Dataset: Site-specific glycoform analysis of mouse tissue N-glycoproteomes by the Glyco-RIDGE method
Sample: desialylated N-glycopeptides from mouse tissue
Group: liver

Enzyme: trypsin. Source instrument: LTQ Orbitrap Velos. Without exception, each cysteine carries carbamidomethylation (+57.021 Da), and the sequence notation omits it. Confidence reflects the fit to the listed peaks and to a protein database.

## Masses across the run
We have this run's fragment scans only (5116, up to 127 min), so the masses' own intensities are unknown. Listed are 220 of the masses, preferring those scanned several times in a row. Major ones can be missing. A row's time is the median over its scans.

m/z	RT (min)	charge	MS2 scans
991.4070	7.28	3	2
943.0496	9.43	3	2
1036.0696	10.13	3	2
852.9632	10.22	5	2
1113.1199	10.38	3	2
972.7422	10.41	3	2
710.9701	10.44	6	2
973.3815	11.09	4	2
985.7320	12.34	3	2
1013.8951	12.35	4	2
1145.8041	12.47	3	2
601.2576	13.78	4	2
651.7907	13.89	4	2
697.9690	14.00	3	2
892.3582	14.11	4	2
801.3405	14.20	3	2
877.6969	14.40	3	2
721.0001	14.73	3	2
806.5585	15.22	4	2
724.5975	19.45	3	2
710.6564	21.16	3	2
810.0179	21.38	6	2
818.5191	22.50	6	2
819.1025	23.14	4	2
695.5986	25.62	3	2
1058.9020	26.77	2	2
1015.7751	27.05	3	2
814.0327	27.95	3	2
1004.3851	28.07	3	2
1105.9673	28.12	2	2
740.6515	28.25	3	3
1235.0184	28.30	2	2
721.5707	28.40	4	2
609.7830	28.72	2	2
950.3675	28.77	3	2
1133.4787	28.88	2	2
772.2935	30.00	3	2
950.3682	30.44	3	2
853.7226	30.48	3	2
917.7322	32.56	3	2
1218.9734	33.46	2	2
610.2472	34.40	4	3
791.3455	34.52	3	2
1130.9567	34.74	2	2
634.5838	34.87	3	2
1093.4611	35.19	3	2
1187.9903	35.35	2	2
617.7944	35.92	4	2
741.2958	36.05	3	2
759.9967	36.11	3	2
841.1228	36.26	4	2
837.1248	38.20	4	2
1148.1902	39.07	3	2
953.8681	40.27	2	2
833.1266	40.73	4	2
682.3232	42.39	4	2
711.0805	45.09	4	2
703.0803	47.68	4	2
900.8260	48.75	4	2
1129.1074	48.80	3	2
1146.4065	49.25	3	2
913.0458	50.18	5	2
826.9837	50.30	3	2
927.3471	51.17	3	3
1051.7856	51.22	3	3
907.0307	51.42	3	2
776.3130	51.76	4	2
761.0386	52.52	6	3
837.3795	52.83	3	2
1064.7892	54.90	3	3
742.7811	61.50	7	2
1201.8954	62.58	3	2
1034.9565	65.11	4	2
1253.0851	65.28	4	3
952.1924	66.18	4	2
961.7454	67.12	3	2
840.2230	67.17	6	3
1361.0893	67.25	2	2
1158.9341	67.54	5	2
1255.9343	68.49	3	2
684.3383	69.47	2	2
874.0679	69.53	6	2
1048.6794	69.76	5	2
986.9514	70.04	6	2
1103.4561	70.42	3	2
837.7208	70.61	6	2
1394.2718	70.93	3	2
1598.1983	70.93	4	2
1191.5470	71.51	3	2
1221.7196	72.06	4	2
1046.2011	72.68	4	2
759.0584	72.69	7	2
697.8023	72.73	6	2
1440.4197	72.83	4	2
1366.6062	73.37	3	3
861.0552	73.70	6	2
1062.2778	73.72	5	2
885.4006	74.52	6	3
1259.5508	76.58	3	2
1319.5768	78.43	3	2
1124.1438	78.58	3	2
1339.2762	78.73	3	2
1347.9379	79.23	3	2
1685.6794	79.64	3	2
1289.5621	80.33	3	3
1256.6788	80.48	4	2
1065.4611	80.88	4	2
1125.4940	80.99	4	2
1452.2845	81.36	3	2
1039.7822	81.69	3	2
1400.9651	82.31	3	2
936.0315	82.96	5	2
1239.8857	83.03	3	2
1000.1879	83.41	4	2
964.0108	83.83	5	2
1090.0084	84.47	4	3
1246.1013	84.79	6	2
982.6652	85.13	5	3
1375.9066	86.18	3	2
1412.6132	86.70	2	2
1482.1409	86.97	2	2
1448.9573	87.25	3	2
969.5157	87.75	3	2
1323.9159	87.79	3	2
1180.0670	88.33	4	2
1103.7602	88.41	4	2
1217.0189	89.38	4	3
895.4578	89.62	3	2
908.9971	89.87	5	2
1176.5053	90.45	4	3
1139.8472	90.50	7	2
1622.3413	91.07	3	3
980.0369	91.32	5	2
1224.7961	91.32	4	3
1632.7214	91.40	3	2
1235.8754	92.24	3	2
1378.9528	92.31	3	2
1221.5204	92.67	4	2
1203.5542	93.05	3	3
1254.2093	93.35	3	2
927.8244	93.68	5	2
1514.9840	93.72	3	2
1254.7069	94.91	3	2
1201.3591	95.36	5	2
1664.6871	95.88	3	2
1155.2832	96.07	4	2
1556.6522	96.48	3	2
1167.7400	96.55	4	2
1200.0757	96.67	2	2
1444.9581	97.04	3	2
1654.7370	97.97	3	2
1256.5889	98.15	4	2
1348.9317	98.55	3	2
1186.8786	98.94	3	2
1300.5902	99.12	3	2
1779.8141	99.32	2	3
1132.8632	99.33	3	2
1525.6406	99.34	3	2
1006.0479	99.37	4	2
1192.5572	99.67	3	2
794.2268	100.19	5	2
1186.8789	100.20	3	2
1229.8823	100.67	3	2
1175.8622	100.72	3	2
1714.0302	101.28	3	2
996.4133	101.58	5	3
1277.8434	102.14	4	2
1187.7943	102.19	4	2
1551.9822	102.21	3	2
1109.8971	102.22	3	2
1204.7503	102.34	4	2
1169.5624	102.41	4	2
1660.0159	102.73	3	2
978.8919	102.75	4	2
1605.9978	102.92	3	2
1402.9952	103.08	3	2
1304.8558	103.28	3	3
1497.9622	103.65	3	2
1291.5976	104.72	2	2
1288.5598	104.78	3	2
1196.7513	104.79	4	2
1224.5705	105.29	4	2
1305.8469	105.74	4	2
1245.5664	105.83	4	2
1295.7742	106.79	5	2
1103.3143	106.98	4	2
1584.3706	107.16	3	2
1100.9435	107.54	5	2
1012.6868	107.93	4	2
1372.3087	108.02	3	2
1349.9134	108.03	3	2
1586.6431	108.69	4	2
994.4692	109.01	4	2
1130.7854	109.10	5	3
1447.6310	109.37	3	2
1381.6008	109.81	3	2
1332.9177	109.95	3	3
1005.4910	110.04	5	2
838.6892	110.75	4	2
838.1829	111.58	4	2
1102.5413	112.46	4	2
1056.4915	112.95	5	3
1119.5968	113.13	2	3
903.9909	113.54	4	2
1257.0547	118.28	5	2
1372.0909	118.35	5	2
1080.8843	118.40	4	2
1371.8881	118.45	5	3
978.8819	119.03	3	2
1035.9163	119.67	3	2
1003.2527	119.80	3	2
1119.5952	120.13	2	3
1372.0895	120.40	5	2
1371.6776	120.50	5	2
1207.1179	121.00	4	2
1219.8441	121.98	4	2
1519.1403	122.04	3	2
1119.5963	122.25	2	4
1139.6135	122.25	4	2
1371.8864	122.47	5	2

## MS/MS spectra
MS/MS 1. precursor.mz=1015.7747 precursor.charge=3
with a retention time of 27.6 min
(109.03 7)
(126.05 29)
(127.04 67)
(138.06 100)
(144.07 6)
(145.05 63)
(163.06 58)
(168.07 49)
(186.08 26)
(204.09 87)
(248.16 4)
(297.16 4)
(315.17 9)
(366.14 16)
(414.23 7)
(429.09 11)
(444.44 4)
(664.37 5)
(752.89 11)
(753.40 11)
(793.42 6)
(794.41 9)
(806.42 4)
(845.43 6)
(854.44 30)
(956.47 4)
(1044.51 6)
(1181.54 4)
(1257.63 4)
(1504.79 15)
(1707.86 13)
Assignment: VSQVLHEGGHN[+1540.5285]VTK
Reliability: 0.90
Protein: UDP-glucuronosyltransferase 3A2 (Ugt3a2, Q8JZZ0)
Matched peaks: 138.06 = HexNAc fragment, 144.07 = HexNAc fragment, 168.07 = HexNAc-2H2O, 186.08 = HexNAc-H2O, 204.09 = HexNAc, 248.16 = y2, 297.16 = b3-H2O, 315.17 = b3, 366.14 = HexHexNAc, 414.23 = b4, 664.37 = b6, 752.89 = Y0 2+, 753.40 = Y0 2+ iso1, 793.42 = b7, 854.44 = Y1 2+, 1044.51 = b10, 1257.63 = b12, 1504.79 = Y0, 1707.86 = Y1

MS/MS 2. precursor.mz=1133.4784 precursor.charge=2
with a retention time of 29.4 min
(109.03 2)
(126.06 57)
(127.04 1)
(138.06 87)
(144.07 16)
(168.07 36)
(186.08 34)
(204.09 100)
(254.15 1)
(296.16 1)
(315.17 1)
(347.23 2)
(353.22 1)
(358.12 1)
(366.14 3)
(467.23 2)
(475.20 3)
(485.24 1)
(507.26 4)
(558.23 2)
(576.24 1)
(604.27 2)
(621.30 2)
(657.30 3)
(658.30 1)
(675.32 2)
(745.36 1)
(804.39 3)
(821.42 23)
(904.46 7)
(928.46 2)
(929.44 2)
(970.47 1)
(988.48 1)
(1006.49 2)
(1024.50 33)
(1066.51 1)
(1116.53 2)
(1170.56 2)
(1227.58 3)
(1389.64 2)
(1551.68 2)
Assignment: SLN[+1444.5339]CTVK
Reliability: 0.90
Protein: UDP-glucuronosyltransferase 1A9 (Ugt1a9, Q62452)
Matched peaks: 138.06 = HexNAc fragment, 144.07 = HexNAc fragment, 168.07 = HexNAc-2H2O, 186.08 = HexNAc-H2O, 204.09 = HexNAc, 315.17 = b3, 347.23 = y3, 366.14 = HexHexNAc, 475.20 = b4, 507.26 = y4, 558.23 = b5-H2O, 576.24 = b5, 604.27 = y5-NH3, 621.30 = y5, 657.30 = b6-H2O, 658.30 = b6-NH3, 675.32 = b6, 821.42 = Y0, 1024.50 = Y1, 1170.56 = Y1+Fuc, 1227.58 = Y2, 1389.64 = Y3, 1551.68 = Y4

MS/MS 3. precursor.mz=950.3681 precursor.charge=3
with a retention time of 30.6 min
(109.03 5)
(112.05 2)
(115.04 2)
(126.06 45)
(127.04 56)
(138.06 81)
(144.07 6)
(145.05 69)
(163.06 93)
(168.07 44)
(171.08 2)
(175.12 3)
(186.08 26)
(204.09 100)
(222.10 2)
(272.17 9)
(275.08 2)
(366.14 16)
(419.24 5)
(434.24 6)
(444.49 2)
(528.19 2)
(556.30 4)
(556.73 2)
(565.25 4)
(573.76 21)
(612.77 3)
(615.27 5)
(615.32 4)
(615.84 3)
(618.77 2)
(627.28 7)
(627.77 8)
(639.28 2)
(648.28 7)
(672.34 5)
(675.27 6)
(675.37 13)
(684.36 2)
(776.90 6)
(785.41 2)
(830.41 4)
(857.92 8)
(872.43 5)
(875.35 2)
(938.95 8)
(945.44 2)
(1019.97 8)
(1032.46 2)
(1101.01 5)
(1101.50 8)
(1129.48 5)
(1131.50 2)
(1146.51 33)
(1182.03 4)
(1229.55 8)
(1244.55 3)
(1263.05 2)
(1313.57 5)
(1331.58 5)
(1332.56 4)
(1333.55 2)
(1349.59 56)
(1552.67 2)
Assignment: N[+1702.5813]CSTQHFPR
Reliability: 0.90
Protein: Histidine-rich glycoprotein (Hrg, Q9ESB3)
Matched peaks: 138.06 = HexNAc fragment, 144.07 = HexNAc fragment, 168.07 = HexNAc-2H2O, 175.12 = y1, 186.08 = HexNAc-H2O, 204.09 = HexNAc, 272.17 = y2, 275.08 = b2, 366.14 = HexHexNAc, 419.24 = y3, 528.19 = Hex2HexNAc, 556.30 = y4, 573.76 = Y0 2+, 684.36 = y5, 785.41 = y6, 872.43 = y7, 875.35 = b7, 1146.51 = Y0, 1349.59 = Y1, 1552.67 = Y2

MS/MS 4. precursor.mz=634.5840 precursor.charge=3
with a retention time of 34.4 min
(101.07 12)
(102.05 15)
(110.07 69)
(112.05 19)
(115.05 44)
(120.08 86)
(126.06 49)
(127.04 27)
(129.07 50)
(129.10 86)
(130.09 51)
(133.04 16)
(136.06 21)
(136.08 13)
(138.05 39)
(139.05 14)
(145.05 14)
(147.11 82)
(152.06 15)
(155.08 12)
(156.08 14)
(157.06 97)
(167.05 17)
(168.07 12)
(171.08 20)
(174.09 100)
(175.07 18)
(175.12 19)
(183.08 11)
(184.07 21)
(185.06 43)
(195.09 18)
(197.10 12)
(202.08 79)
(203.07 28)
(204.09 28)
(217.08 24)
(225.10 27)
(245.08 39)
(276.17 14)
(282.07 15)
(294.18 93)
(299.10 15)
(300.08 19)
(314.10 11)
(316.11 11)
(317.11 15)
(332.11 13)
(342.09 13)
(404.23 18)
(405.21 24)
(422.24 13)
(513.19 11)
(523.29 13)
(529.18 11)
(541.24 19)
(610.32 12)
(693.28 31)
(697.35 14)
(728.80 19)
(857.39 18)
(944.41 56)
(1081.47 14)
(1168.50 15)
Assignment: NSDEAGCSHSCSSTQFK
Reliability: 0.99
Protein: Prolow-density lipoprotein receptor-related protein 1 (Lrp1, Q91ZX7)
Matched peaks: 101.07 = Q immonium, 102.05 = E immonium, 110.07 = H immonium, 120.08 = F immonium, 129.07 = AG internal, 129.10 = y1-H2O, 130.09 = y1-NH3, 133.04 = C(cam) immonium, 147.11 = y1, 157.06 = SS-H2O internal, 174.09 = a2, 175.07 = SS internal, 184.07 = b2-H2O, 185.06 = b2-NH3, 197.10 = SH-CO internal, 202.08 = b2, 203.07 = SD internal, 217.08 = DE-CO internal, 225.10 = SH internal, 245.08 = DE internal, 276.17 = y2-H2O, 294.18 = y2, 299.10 = b3-H2O, 300.08 = b3-NH3, 314.10 = SDE-H2O internal, 316.11 = DEA internal, 317.11 = b3, 332.11 = SDE internal, 404.23 = y3-H2O, 405.21 = y3-NH3, 422.24 = y3, 523.29 = y4, 541.24 = y9 2+, 610.32 = y5, 693.28 = y12 2+, 697.35 = y6, 728.80 = y13 2+, 857.39 = y7, 944.41 = y8, 1081.47 = y9, 1168.50 = y10

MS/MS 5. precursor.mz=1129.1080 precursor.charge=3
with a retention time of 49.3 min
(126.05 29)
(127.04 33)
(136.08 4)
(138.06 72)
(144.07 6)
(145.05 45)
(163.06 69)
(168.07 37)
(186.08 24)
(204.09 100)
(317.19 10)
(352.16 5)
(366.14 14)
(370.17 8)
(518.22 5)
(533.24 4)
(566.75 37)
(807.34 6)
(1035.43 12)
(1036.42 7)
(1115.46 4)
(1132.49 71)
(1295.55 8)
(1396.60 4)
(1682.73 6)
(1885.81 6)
Assignment: N[+1702.5813]ATTYPPMCSQDAAR
Reliability: 0.90
Protein: Carboxylesterase 1F (Ces1f, Q91WU0)
Matched peaks: 136.08 = Y immonium, 138.06 = HexNAc fragment, 144.07 = HexNAc fragment, 168.07 = HexNAc-2H2O, 186.08 = HexNAc-H2O, 204.09 = HexNAc, 317.19 = y3, 366.14 = HexHexNAc, 370.17 = b4-H2O, 518.22 = y9 2+, 533.24 = b5-H2O, 566.75 = y10 2+, 807.34 = y7, 1035.43 = y9, 1036.42 = b9, 1115.46 = y10-NH3, 1132.49 = y10, 1295.55 = y11, 1396.60 = y12, 1682.73 = Y0, 1885.81 = Y1

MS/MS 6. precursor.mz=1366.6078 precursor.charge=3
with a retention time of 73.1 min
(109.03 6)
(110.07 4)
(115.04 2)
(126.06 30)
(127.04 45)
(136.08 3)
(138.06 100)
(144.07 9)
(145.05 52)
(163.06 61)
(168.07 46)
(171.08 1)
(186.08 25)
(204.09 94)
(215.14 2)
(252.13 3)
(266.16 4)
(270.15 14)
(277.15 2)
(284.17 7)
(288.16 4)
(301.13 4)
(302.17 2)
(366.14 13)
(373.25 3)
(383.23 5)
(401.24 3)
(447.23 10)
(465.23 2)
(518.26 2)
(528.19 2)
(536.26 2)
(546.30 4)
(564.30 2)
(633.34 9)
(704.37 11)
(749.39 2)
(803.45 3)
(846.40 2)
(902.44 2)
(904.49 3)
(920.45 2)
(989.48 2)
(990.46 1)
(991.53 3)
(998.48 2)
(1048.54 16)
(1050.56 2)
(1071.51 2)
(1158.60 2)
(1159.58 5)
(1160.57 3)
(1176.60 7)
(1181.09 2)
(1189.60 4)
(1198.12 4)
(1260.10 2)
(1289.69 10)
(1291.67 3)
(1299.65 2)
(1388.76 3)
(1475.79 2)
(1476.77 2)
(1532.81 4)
Assignment: VSTLYANN[+1702.5813]GSVLQGSTVASVYHK
Reliability: 0.90
Protein: Serum paraoxonase/lactonase 3 (Pon3, Q62087)
Matched peaks: 110.07 = H immonium, 136.08 = Y immonium, 138.06 = HexNAc fragment, 144.07 = HexNAc fragment, 168.07 = HexNAc-2H2O, 186.08 = HexNAc-H2O, 204.09 = HexNAc, 215.14 = TL internal, 266.16 = y2-H2O, 270.15 = b3-H2O, 277.15 = LY internal, 284.17 = y2, 288.16 = b3, 301.13 = YH internal, 302.17 = STL internal, 366.14 = HexHexNAc, 373.25 = a4, 383.23 = b4-H2O, 401.24 = b4, 447.23 = y3, 465.23 = STLY internal, 528.19 = Hex2HexNAc, 546.30 = y4, 564.30 = b5, 633.34 = y5, 704.37 = y6, 749.39 = b7, 803.45 = y7, 846.40 = b8-NH3, 902.44 = b9-H2O, 904.49 = y8, 920.45 = b9, 989.48 = b10-H2O, 990.46 = b10-NH3, 991.53 = y9, 1048.54 = y10, 1158.60 = y11-H2O, 1159.58 = y11-NH3, 1176.60 = y11, 1198.12 = Y0 2+, 1289.69 = y12, 1299.65 = Y1 2+, 1388.76 = y13, 1475.79 = y14, 1532.81 = y15

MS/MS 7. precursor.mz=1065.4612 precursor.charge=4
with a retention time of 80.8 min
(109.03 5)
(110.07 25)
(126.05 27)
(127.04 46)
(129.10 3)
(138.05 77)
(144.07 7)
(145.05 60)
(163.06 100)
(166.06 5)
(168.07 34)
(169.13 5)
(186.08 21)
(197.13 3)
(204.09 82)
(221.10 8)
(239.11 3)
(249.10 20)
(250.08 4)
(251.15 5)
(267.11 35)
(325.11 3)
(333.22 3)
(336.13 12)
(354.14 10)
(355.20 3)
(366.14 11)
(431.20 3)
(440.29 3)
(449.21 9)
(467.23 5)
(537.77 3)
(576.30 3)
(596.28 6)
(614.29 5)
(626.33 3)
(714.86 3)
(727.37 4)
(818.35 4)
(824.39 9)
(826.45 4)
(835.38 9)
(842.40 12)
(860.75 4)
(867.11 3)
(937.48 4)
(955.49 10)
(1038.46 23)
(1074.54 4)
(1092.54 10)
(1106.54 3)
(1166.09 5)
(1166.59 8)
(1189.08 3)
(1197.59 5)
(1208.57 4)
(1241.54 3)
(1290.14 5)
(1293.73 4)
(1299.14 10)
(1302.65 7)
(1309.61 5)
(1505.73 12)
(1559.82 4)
Assignment: EHSLFLDIHPVTGIPMN[+1864.6342]CSVK
Reliability: 0.90
Protein: Scavenger receptor class B member 1 (Scarb1, Q61009)
Matched peaks: 110.07 = H immonium, 129.10 = y1-H2O, 138.05 = HexNAc fragment, 144.07 = HexNAc fragment, 168.07 = HexNAc-2H2O, 169.13 = PV-CO internal, 186.08 = HexNAc-H2O, 197.13 = PV internal, 204.09 = HexNAc, 239.11 = a2, 249.10 = b2-H2O, 251.15 = IH internal, 267.11 = b2, 333.22 = y3, 336.13 = b3-H2O, 354.14 = b3, 355.20 = PVTG internal, 366.14 = HexHexNAc, 449.21 = b4-H2O, 467.23 = b4, 537.77 = b9-H2O 2+, 596.28 = b5-H2O, 614.29 = b5, 714.86 = b13-H2O 2+, 727.37 = b6, 818.35 = y7-NH3, 824.39 = b7-H2O, 835.38 = y7, 842.40 = b7, 937.48 = b8-H2O, 955.49 = b8, 1074.54 = b9-H2O, 1092.54 = b9, 1106.54 = y10, 1197.59 = Y0 2+, 1299.14 = Y1 2+, 1302.65 = y12, 1559.82 = b14

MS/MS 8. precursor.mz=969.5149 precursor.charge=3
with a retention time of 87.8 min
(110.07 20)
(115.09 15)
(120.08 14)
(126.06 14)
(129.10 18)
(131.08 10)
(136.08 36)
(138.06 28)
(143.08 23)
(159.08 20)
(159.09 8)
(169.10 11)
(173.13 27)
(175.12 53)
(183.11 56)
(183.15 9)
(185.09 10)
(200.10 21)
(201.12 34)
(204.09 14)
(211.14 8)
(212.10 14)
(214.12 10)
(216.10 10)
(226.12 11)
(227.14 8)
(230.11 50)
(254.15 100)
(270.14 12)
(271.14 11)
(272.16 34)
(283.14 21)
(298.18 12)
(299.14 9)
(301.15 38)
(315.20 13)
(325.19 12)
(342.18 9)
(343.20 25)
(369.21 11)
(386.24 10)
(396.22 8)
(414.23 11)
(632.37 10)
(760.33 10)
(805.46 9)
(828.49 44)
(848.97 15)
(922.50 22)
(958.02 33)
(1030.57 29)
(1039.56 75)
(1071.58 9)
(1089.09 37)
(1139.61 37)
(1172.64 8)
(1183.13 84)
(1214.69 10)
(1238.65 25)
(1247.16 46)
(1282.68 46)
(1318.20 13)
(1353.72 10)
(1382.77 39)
Assignment: LSAAAQSTVYAFSARPLTGGEPVSLGSLR
Reliability: 0.99
Protein: Glutathione peroxidase 1 (Gpx1, P11352)
Matched peaks: 115.09 = AA-CO internal, 120.08 = F immonium, 131.08 = SA-CO internal, 136.08 = Y immonium, 143.08 = AA internal, 159.08 = SA internal, 173.13 = a2, 175.12 = y1, 183.11 = b2-H2O, 183.15 = PL-CO internal, 200.10 = AQ internal, 201.12 = b2, 211.14 = PL internal, 212.10 = SAA-H2O internal, 214.12 = AAA internal, 216.10 = QS internal, 230.11 = SAA internal, 254.15 = b3-H2O, 271.14 = AAQ internal, 272.16 = b3, 301.15 = SAAA internal, 315.20 = a4, 325.19 = b4-H2O, 342.18 = AAAQ internal, 343.20 = b4, 369.21 = PLTG internal, 386.24 = a5, 396.22 = b5-H2O, 414.23 = b5, 632.37 = y6, 805.46 = y16 2+, 828.49 = y8, 848.97 = y17 2+, 922.50 = y18 2+, 958.02 = y19 2+, 1039.56 = y20 2+, 1071.58 = y11, 1089.09 = y21 2+, 1139.61 = y22 2+, 1172.64 = y12, 1183.13 = y23 2+, 1238.65 = y24-NH3 2+, 1247.16 = y24 2+, 1282.68 = y25 2+, 1318.20 = y26 2+, 1353.72 = y27 2+, 1382.77 = y14

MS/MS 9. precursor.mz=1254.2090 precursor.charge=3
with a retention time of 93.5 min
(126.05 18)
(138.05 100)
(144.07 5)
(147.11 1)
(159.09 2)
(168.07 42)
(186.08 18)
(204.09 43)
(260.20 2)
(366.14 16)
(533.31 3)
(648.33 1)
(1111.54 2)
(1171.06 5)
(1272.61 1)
Assignment: MGDREALGN[+1622.5816]ASQLFDSWLK
Reliability: 0.90
Protein: Glutamyl aminopeptidase (Enpep, P16406)
Matched peaks: 138.05 = HexNAc fragment, 144.07 = HexNAc fragment, 147.11 = y1, 159.09 = W immonium, 168.07 = HexNAc-2H2O, 186.08 = HexNAc-H2O, 204.09 = HexNAc, 260.20 = y2, 366.14 = HexHexNAc, 533.31 = y4, 648.33 = y5, 1171.06 = Y1 2+, 1272.61 = Y2 2+

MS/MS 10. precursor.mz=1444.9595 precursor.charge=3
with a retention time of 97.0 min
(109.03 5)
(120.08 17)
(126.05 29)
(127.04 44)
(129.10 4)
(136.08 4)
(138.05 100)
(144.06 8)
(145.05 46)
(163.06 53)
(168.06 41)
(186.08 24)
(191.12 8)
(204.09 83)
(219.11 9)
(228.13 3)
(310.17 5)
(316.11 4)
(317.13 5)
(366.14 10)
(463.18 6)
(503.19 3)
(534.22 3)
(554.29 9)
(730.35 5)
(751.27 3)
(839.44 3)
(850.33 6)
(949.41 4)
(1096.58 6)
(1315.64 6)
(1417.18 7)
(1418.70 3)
Assignment: FAEDACGVVQVMLN[+1702.5813]GSLREPFYK
Reliability: 0.90
Protein: ADP-ribosyl cyclase/cyclic ADP-ribose hydrolase 1 (Cd38, P56528)
Matched peaks: 120.08 = F immonium, 129.10 = y1-H2O, 136.08 = Y immonium, 138.05 = HexNAc fragment, 144.06 = HexNAc fragment, 168.06 = HexNAc-2H2O, 186.08 = HexNAc-H2O, 191.12 = a2, 204.09 = HexNAc, 219.11 = b2, 228.13 = VQ internal, 310.17 = y2, 316.11 = AED internal, 317.13 = CGV internal, 366.14 = HexHexNAc, 463.18 = b4, 534.22 = b5, 554.29 = y4, 751.27 = b7, 839.44 = y6, 850.33 = b8, 949.41 = b9, 1096.58 = y9, 1315.64 = Y0 2+, 1417.18 = Y1 2+

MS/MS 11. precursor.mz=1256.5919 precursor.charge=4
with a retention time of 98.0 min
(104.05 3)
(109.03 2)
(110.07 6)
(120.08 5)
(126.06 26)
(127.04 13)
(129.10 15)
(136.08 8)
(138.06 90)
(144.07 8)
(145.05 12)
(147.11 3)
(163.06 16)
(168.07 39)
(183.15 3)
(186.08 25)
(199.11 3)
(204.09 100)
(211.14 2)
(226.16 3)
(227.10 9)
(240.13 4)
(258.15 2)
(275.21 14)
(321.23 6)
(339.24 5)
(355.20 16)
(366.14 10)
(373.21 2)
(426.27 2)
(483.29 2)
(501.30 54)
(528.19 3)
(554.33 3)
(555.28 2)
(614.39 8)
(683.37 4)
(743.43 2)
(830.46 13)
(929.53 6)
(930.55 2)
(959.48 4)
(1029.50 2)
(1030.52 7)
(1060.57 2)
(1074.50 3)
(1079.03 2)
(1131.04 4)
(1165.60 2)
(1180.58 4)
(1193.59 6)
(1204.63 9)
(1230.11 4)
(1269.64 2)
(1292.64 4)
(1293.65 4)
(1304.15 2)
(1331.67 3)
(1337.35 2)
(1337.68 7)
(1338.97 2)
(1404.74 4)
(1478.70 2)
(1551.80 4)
Assignment: KPLSQEFEAYVN[+1216.4229]ASGEHGIVVFSLGSMVSEIPEKK
Reliability: 0.90
Protein: UDP-glucuronosyltransferase 1A1 (Ugt1a1, Q63886) (or a close relative)
Matched peaks: 104.05 = M immonium, 110.07 = H immonium, 120.08 = F immonium, 129.10 = y1-H2O, 136.08 = Y immonium, 138.06 = HexNAc fragment, 144.07 = HexNAc fragment, 147.11 = y1, 168.07 = HexNAc-2H2O, 183.15 = PL-CO internal, 186.08 = HexNAc-H2O, 199.11 = PE-CO internal, 204.09 = HexNAc, 211.14 = PL internal, 226.16 = b2, 227.10 = PE internal, 240.13 = EK-H2O internal, 258.15 = EK internal, 275.21 = y2, 321.23 = b3-H2O, 339.24 = b3, 355.20 = PEK internal, 366.14 = HexHexNAc, 426.27 = b4, 483.29 = y4-H2O, 501.30 = y4, 528.19 = Hex2HexNAc, 554.33 = b5, 555.28 = PLSQE internal, 614.39 = y5, 683.37 = b6, 743.43 = y6, 830.46 = y7, 929.53 = y8, 959.48 = b8, 1029.50 = b19 2+, 1030.52 = b9, 1060.57 = y9, 1079.03 = b20 2+, 1165.60 = y22 2+, 1193.59 = b10, 1204.63 = y11, 1269.64 = Y0 3+, 1292.64 = b11, 1293.65 = b24-NH3 2+, 1337.35 = Y1 3+, 1337.68 = Y1 3+ iso1, 1404.74 = y13, 1551.80 = y14

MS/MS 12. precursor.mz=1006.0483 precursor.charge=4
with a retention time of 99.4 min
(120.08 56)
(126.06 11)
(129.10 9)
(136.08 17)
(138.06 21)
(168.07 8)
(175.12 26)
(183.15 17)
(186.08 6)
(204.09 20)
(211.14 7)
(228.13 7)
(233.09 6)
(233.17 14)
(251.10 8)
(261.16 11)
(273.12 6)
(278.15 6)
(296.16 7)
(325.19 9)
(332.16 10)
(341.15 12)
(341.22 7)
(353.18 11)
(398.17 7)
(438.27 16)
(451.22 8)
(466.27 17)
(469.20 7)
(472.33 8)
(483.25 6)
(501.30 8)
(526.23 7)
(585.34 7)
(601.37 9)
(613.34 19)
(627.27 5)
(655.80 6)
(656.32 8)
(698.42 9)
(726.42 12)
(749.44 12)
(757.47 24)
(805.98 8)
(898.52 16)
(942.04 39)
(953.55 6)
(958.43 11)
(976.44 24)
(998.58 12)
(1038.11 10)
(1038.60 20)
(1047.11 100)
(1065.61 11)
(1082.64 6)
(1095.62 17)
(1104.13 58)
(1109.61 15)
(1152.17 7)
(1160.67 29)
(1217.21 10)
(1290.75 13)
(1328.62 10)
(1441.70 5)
Assignment: YSVTGPGADQPPTGIFIINPISGQLSVTKPLDRELIAR
Reliability: 0.99
Protein: Cadherin-2 (Cdh2, P15116)
Matched peaks: 120.08 = F immonium, 136.08 = Y immonium, 175.12 = y1, 183.15 = PI-CO internal, 211.14 = PI internal, 228.13 = IN internal, 233.09 = b2-H2O, 233.17 = IF-CO internal, 251.10 = b2, 261.16 = IF internal, 273.12 = SGQ internal, 278.15 = PPT-H2O internal, 296.16 = PPT internal, 325.19 = INP internal, 332.16 = b3-H2O, 341.15 = DQP internal, 341.22 = IIN internal, 353.18 = PPTG internal, 438.27 = IINP internal, 451.22 = b4, 466.27 = PPTGI internal, 469.20 = PGADQ internal, 472.33 = y4, 483.25 = PISGQ internal, 601.37 = y5, 613.34 = PPTGIF internal, 749.44 = y13 2+, 757.47 = y6, 805.98 = y14 2+, 898.52 = y16 2+, 942.04 = y17 2+, 958.43 = b10-H2O, 976.44 = b10, 998.58 = y18 2+, 1038.11 = y19-H2O 2+, 1038.60 = y19-NH3 2+, 1047.11 = y19 2+, 1065.61 = y9-NH3, 1082.64 = y9, 1095.62 = y20-NH3 2+, 1104.13 = y20 2+, 1160.67 = y21 2+, 1217.21 = y22 2+, 1290.75 = y23 2+, 1328.62 = b14, 1441.70 = b15

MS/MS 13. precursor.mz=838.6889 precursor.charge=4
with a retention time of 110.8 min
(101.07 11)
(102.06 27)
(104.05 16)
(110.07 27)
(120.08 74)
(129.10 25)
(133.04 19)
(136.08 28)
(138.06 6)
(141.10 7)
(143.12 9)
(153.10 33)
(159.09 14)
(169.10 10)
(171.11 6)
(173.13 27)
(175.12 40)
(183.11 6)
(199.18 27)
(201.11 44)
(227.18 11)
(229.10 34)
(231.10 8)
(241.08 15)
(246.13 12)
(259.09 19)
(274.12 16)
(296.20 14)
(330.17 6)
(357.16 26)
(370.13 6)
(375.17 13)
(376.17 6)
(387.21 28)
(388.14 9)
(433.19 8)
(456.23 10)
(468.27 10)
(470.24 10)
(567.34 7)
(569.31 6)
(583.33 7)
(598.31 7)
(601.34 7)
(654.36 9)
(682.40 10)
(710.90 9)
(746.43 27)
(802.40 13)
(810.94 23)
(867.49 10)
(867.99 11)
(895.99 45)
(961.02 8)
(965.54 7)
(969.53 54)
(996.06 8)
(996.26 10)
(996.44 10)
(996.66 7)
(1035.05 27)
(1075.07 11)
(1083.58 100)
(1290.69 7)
Assignment: LICLTVEEEVPMFGLEAIWRNGQVVGHVR
Reliability: 0.99
Protein: Sarcosine dehydrogenase, mitochondrial (Sardh, Q99LB7)
Matched peaks: 101.07 = Q immonium, 102.06 = E immonium, 104.05 = M immonium, 110.07 = H immonium, 120.08 = F immonium, 133.04 = C(cam) immonium, 143.12 = GL-CO internal, 159.09 = W immonium, 171.11 = GL internal, 175.12 = y1, 199.18 = a2, 201.11 = PM-CO internal, 227.18 = b2, 229.10 = PM internal, 231.10 = EE-CO internal, 241.08 = EE-H2O internal, 246.13 = IC-CO internal, 259.09 = EE internal, 274.12 = IC internal, 330.17 = TVE internal, 357.16 = CLT-H2O internal, 370.13 = EEE-H2O internal, 375.17 = CLT internal, 376.17 = PMF internal, 387.21 = b3, 388.14 = EEE internal, 433.19 = PMFG internal, 468.27 = y4, 567.34 = y5, 583.33 = b5-H2O, 601.34 = b5, 654.36 = y11 2+, 682.40 = b6-H2O, 710.90 = y12 2+, 746.43 = y13 2+, 810.94 = y14 2+, 867.49 = y15 2+, 867.99 = y15 2+ iso1, 895.99 = y16 2+, 961.02 = y17-NH3 2+, 965.54 = y9, 969.53 = y17 2+, 1035.05 = y18 2+, 1075.07 = y19-NH3 2+, 1083.58 = y19 2+, 1290.69 = y11-NH3

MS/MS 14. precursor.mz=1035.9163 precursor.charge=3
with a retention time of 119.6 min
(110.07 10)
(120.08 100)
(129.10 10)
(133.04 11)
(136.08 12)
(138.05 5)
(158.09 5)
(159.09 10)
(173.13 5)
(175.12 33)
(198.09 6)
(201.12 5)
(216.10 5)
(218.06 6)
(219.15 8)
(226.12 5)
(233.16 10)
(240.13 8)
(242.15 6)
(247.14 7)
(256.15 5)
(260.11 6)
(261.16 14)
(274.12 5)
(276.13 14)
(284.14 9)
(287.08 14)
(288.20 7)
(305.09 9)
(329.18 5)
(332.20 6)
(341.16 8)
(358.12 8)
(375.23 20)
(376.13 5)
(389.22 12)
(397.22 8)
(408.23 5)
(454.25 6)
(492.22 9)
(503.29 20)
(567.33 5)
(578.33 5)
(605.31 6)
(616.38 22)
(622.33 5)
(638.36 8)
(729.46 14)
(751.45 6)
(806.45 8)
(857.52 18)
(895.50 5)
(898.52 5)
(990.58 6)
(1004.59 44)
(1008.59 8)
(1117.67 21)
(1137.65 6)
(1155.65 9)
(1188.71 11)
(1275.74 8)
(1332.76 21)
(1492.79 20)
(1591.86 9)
Assignment: ASVGPWLLALFIFVVCGSAIFQIIQSIR
Reliability: 0.99
Protein: Stress-associated endoplasmic reticulum protein 1 (Serp1, Q9Z1W5)
Matched peaks: 120.08 = F immonium, 133.04 = C(cam) immonium, 158.09 = y1-NH3, 159.09 = W immonium, 173.13 = SI-CO internal, 175.12 = y1, 198.09 = QS-H2O internal, 201.12 = SI internal, 216.10 = QS internal, 218.06 = CG internal, 219.15 = FV-CO internal, 233.16 = LF-CO internal, 240.13 = b3-H2O, 242.15 = QI internal, 247.14 = FV internal, 256.15 = PW-CO internal, 260.11 = VC internal, 261.16 = LF internal, 276.13 = FQ internal, 284.14 = PW internal, 287.08 = CGS-H2O internal, 288.20 = y2, 305.09 = CGS internal, 329.18 = IQS internal, 332.20 = ALF internal, 341.16 = GPW internal, 375.23 = y3, 376.13 = CGSA internal, 389.22 = IFQ internal, 397.22 = PWL internal, 408.23 = FIF internal, 454.25 = GPWL internal, 503.29 = y4, 616.38 = y5, 729.46 = y6, 806.45 = b8-H2O, 857.52 = y7, 895.50 = b9, 990.58 = b10-H2O, 1004.59 = y8, 1008.59 = b10, 1117.67 = y9, 1137.65 = b11-H2O, 1155.65 = b11, 1188.71 = y10, 1275.74 = y11, 1332.76 = y12, 1492.79 = y13, 1591.86 = y14

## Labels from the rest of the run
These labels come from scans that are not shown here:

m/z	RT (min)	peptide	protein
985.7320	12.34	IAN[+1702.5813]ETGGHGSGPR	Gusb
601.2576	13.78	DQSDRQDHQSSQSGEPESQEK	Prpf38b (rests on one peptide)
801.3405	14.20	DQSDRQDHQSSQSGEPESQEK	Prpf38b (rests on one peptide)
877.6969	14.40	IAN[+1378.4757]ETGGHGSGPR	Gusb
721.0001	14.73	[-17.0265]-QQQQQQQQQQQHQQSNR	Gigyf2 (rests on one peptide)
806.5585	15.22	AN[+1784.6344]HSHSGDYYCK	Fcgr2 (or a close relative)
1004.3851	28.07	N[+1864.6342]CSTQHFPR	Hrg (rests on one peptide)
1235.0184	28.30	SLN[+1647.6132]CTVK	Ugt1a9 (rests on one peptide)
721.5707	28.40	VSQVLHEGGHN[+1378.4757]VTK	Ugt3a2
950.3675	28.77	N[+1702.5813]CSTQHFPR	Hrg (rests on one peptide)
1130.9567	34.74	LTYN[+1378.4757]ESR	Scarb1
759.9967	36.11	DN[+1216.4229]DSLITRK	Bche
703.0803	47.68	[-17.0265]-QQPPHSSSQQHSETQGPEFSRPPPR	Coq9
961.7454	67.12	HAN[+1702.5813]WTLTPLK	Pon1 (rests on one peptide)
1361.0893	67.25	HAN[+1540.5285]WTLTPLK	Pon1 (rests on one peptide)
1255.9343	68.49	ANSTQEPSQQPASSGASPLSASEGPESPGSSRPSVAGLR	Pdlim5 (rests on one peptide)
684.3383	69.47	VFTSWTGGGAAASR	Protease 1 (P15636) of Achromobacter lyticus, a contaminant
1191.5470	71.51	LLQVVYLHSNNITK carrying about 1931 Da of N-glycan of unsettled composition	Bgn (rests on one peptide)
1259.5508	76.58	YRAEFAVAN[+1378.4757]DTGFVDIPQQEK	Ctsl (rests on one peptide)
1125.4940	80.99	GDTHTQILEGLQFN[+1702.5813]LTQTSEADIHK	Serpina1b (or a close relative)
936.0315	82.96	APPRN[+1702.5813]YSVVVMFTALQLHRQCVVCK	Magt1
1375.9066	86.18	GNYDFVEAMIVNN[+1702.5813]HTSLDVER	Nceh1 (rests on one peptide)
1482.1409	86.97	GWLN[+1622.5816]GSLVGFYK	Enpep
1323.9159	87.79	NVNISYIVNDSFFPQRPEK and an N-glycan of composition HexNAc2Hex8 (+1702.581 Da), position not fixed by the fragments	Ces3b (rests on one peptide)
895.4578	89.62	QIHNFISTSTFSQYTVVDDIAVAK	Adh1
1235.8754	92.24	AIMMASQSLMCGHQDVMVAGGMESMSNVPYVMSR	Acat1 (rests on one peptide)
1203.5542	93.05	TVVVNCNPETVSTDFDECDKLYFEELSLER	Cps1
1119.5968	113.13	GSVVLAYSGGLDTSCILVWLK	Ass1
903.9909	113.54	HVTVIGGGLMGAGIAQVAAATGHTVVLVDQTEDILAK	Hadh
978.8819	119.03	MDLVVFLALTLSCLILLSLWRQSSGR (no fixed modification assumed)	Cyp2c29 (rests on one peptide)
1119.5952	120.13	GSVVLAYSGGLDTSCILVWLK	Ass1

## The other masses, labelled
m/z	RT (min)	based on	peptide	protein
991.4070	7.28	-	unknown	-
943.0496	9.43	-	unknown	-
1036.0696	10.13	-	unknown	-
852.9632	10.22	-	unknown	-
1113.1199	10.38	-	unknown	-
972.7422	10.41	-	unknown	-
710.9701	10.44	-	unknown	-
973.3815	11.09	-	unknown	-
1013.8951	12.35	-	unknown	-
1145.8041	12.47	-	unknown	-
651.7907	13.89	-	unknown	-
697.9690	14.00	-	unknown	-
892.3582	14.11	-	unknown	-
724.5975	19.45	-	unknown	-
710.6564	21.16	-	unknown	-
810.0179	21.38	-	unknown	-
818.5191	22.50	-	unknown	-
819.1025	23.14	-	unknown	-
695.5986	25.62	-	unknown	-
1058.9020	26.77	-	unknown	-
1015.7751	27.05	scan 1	VSQVLHEGGHN[+1540.5285]VTK	Ugt3a2
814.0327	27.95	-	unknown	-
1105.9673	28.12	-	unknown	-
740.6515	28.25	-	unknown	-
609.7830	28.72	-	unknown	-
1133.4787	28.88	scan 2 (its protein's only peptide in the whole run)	SLN[+1444.5339]CTVK	Ugt1a9 (rests on one peptide)
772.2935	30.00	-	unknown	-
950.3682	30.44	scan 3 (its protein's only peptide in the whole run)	N[+1702.5813]CSTQHFPR	Hrg (rests on one peptide)
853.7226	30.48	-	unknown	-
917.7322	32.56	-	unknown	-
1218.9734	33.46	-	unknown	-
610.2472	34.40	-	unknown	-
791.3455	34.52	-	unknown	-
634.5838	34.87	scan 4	NSDEAGCSHSCSSTQFK	Lrp1
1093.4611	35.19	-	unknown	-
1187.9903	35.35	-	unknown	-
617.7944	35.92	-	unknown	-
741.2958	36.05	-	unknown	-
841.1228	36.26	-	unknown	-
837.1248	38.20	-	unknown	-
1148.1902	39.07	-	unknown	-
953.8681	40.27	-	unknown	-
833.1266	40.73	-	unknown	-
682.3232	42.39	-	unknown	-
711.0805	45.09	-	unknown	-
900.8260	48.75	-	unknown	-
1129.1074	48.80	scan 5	N[+1702.5813]ATTYPPMCSQDAAR	Ces1f
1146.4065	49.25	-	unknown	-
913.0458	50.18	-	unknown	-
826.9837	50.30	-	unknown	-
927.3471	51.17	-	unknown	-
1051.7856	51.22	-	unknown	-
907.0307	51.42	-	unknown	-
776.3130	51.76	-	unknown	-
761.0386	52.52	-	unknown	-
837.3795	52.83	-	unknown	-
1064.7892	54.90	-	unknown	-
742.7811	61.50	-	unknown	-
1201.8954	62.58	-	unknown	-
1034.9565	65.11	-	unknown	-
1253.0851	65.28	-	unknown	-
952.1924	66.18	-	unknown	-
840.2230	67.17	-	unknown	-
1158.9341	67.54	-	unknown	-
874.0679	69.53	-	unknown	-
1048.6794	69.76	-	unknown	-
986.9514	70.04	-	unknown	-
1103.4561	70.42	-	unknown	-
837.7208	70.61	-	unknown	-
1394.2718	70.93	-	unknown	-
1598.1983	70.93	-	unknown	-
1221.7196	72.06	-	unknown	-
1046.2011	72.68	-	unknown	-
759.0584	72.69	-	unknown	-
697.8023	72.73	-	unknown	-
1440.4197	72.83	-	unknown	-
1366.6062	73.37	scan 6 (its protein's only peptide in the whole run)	VSTLYANN[+1702.5813]GSVLQGSTVASVYHK	Pon3 (rests on one peptide)
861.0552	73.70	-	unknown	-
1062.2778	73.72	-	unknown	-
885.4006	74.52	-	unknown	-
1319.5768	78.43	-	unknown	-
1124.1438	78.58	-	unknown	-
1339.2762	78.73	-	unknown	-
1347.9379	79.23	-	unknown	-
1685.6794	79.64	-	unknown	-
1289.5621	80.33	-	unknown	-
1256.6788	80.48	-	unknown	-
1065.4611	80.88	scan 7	EHSLFLDIHPVTGIPMN[+1864.6342]CSVK	Scarb1
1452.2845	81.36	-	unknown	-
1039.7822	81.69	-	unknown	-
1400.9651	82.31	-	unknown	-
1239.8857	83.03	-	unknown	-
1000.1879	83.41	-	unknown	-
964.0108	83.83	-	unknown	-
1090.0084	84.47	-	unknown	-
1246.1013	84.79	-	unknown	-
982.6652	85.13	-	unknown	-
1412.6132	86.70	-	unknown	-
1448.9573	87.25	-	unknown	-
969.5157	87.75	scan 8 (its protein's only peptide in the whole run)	LSAAAQSTVYAFSARPLTGGEPVSLGSLR	Gpx1 (rests on one peptide)
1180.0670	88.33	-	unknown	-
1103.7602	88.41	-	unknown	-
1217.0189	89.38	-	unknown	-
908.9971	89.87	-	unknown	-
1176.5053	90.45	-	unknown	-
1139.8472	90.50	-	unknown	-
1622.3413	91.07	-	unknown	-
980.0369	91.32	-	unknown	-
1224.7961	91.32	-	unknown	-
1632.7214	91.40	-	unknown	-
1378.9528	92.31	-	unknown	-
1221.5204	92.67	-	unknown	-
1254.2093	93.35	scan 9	MGDREALGN[+1622.5816]ASQLFDSWLK	Enpep
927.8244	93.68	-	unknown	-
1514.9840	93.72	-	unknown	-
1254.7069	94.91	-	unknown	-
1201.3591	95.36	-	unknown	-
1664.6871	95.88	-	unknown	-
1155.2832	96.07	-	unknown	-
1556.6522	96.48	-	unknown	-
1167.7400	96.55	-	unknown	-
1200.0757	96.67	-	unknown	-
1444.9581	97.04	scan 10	FAEDACGVVQVMLN[+1702.5813]GSLREPFYK	Cd38
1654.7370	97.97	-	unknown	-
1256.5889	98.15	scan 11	KPLSQEFEAYVN[+1216.4229]ASGEHGIVVFSLGSMVSEIPEKK	Ugt1a1 (or a close relative)
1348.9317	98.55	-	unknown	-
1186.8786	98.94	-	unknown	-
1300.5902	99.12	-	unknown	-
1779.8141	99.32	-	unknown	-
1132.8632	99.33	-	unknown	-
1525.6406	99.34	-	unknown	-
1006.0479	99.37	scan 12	YSVTGPGADQPPTGIFIINPISGQLSVTKPLDRELIAR	Cdh2
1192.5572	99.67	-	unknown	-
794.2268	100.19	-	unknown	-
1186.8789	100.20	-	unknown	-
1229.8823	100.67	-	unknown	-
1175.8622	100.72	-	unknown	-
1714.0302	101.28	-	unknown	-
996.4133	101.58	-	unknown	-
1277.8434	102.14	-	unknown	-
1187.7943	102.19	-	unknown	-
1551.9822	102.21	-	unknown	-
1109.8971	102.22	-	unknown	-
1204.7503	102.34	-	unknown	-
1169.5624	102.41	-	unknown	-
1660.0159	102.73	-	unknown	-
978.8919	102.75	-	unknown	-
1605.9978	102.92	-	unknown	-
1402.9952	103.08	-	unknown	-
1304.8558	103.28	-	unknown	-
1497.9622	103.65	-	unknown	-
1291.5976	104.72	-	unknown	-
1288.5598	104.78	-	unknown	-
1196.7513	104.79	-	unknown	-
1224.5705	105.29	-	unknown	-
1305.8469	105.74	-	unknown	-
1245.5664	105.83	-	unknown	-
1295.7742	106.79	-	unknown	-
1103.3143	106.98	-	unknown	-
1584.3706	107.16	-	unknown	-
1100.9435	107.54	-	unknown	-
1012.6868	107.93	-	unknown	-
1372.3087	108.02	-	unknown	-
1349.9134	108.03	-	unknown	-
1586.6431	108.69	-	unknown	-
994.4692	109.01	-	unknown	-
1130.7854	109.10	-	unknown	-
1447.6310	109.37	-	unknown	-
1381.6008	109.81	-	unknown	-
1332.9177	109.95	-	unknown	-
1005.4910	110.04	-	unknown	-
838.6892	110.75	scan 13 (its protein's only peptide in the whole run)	LICLTVEEEVPMFGLEAIWRNGQVVGHVR	Sardh (rests on one peptide)
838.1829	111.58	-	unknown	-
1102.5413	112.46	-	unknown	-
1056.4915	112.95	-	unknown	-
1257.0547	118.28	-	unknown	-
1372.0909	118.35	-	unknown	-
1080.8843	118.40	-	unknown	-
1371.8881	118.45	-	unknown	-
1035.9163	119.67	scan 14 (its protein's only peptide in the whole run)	ASVGPWLLALFIFVVCGSAIFQIIQSIR	Serp1 (rests on one peptide)
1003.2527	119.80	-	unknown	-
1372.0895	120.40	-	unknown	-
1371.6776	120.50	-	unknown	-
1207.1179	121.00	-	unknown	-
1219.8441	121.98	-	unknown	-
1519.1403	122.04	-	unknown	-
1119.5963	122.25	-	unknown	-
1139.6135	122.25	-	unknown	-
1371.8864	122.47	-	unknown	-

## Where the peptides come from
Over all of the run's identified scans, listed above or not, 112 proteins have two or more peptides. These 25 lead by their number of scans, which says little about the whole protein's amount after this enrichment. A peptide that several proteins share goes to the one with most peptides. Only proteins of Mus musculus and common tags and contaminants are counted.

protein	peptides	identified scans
Prolow-density lipoprotein receptor-related protein 1 (Lrp1, Q91ZX7)	21	39
UDP-glucuronosyltransferase 3A2 (Ugt3a2, Q8JZZ0)	3	37
Collagen alpha-1(III) chain (Col3a1, P08121)	15	33
Carbamoyl-phosphate synthase [ammonia], mitochondrial (Cps1, Q8C196)	24	30
Argininosuccinate synthase (Ass1, P16460)	11	24
Protease 1 (P15636, Achromobacter lyticus), a common contaminant	10	19
UDP-glucuronosyltransferase 1A1 (Ugt1a1, Q63886)	5	19
Alcohol dehydrogenase 1 (Adh1, P00329)	10	16
Cytochrome c, somatic (Cycs, P62897)	10	16
Prenylcysteine oxidase 1 (Pcyox1, Q9CQF9)	4	15
Haptoglobin (Hp, Q61646)	3	15
Hypoxia up-regulated protein 1 (Hyou1, Q9JKR6)	5	14
Lysosome-associated membrane glycoprotein 2 (Lamp2, P17047)	3	13
Heat shock 70 kDa protein 4 (Hspa4, Q61316)	5	12
Collagen alpha-2(I) chain (Col1a2, Q01149)	8	11
Dipeptidyl peptidase 4 (Dpp4, P28843)	5	11
Antithrombin-III (Serpinc1, P32261)	2	11
Cathepsin D (Ctsd, P18242)	2	11
Cholinesterase (Bche, Q03311)	2	11
Betaine--homocysteine S-methyltransferase 1 (Bhmt, O35490)	10	10
Microsomal glutathione S-transferase 1 (Mgst1, Q91VS7)	5	10
Carboxylesterase 1F (Ces1f, Q91WU0)	3	10
Heterogeneous nuclear ribonucleoprotein L (Hnrnpl, Q8R081)	2	10
Hydroxymethylglutaryl-CoA synthase, mitochondrial (Hmgcs2, P54869)	6	9
Aminopeptidase N (Anpep, P97449)	5	9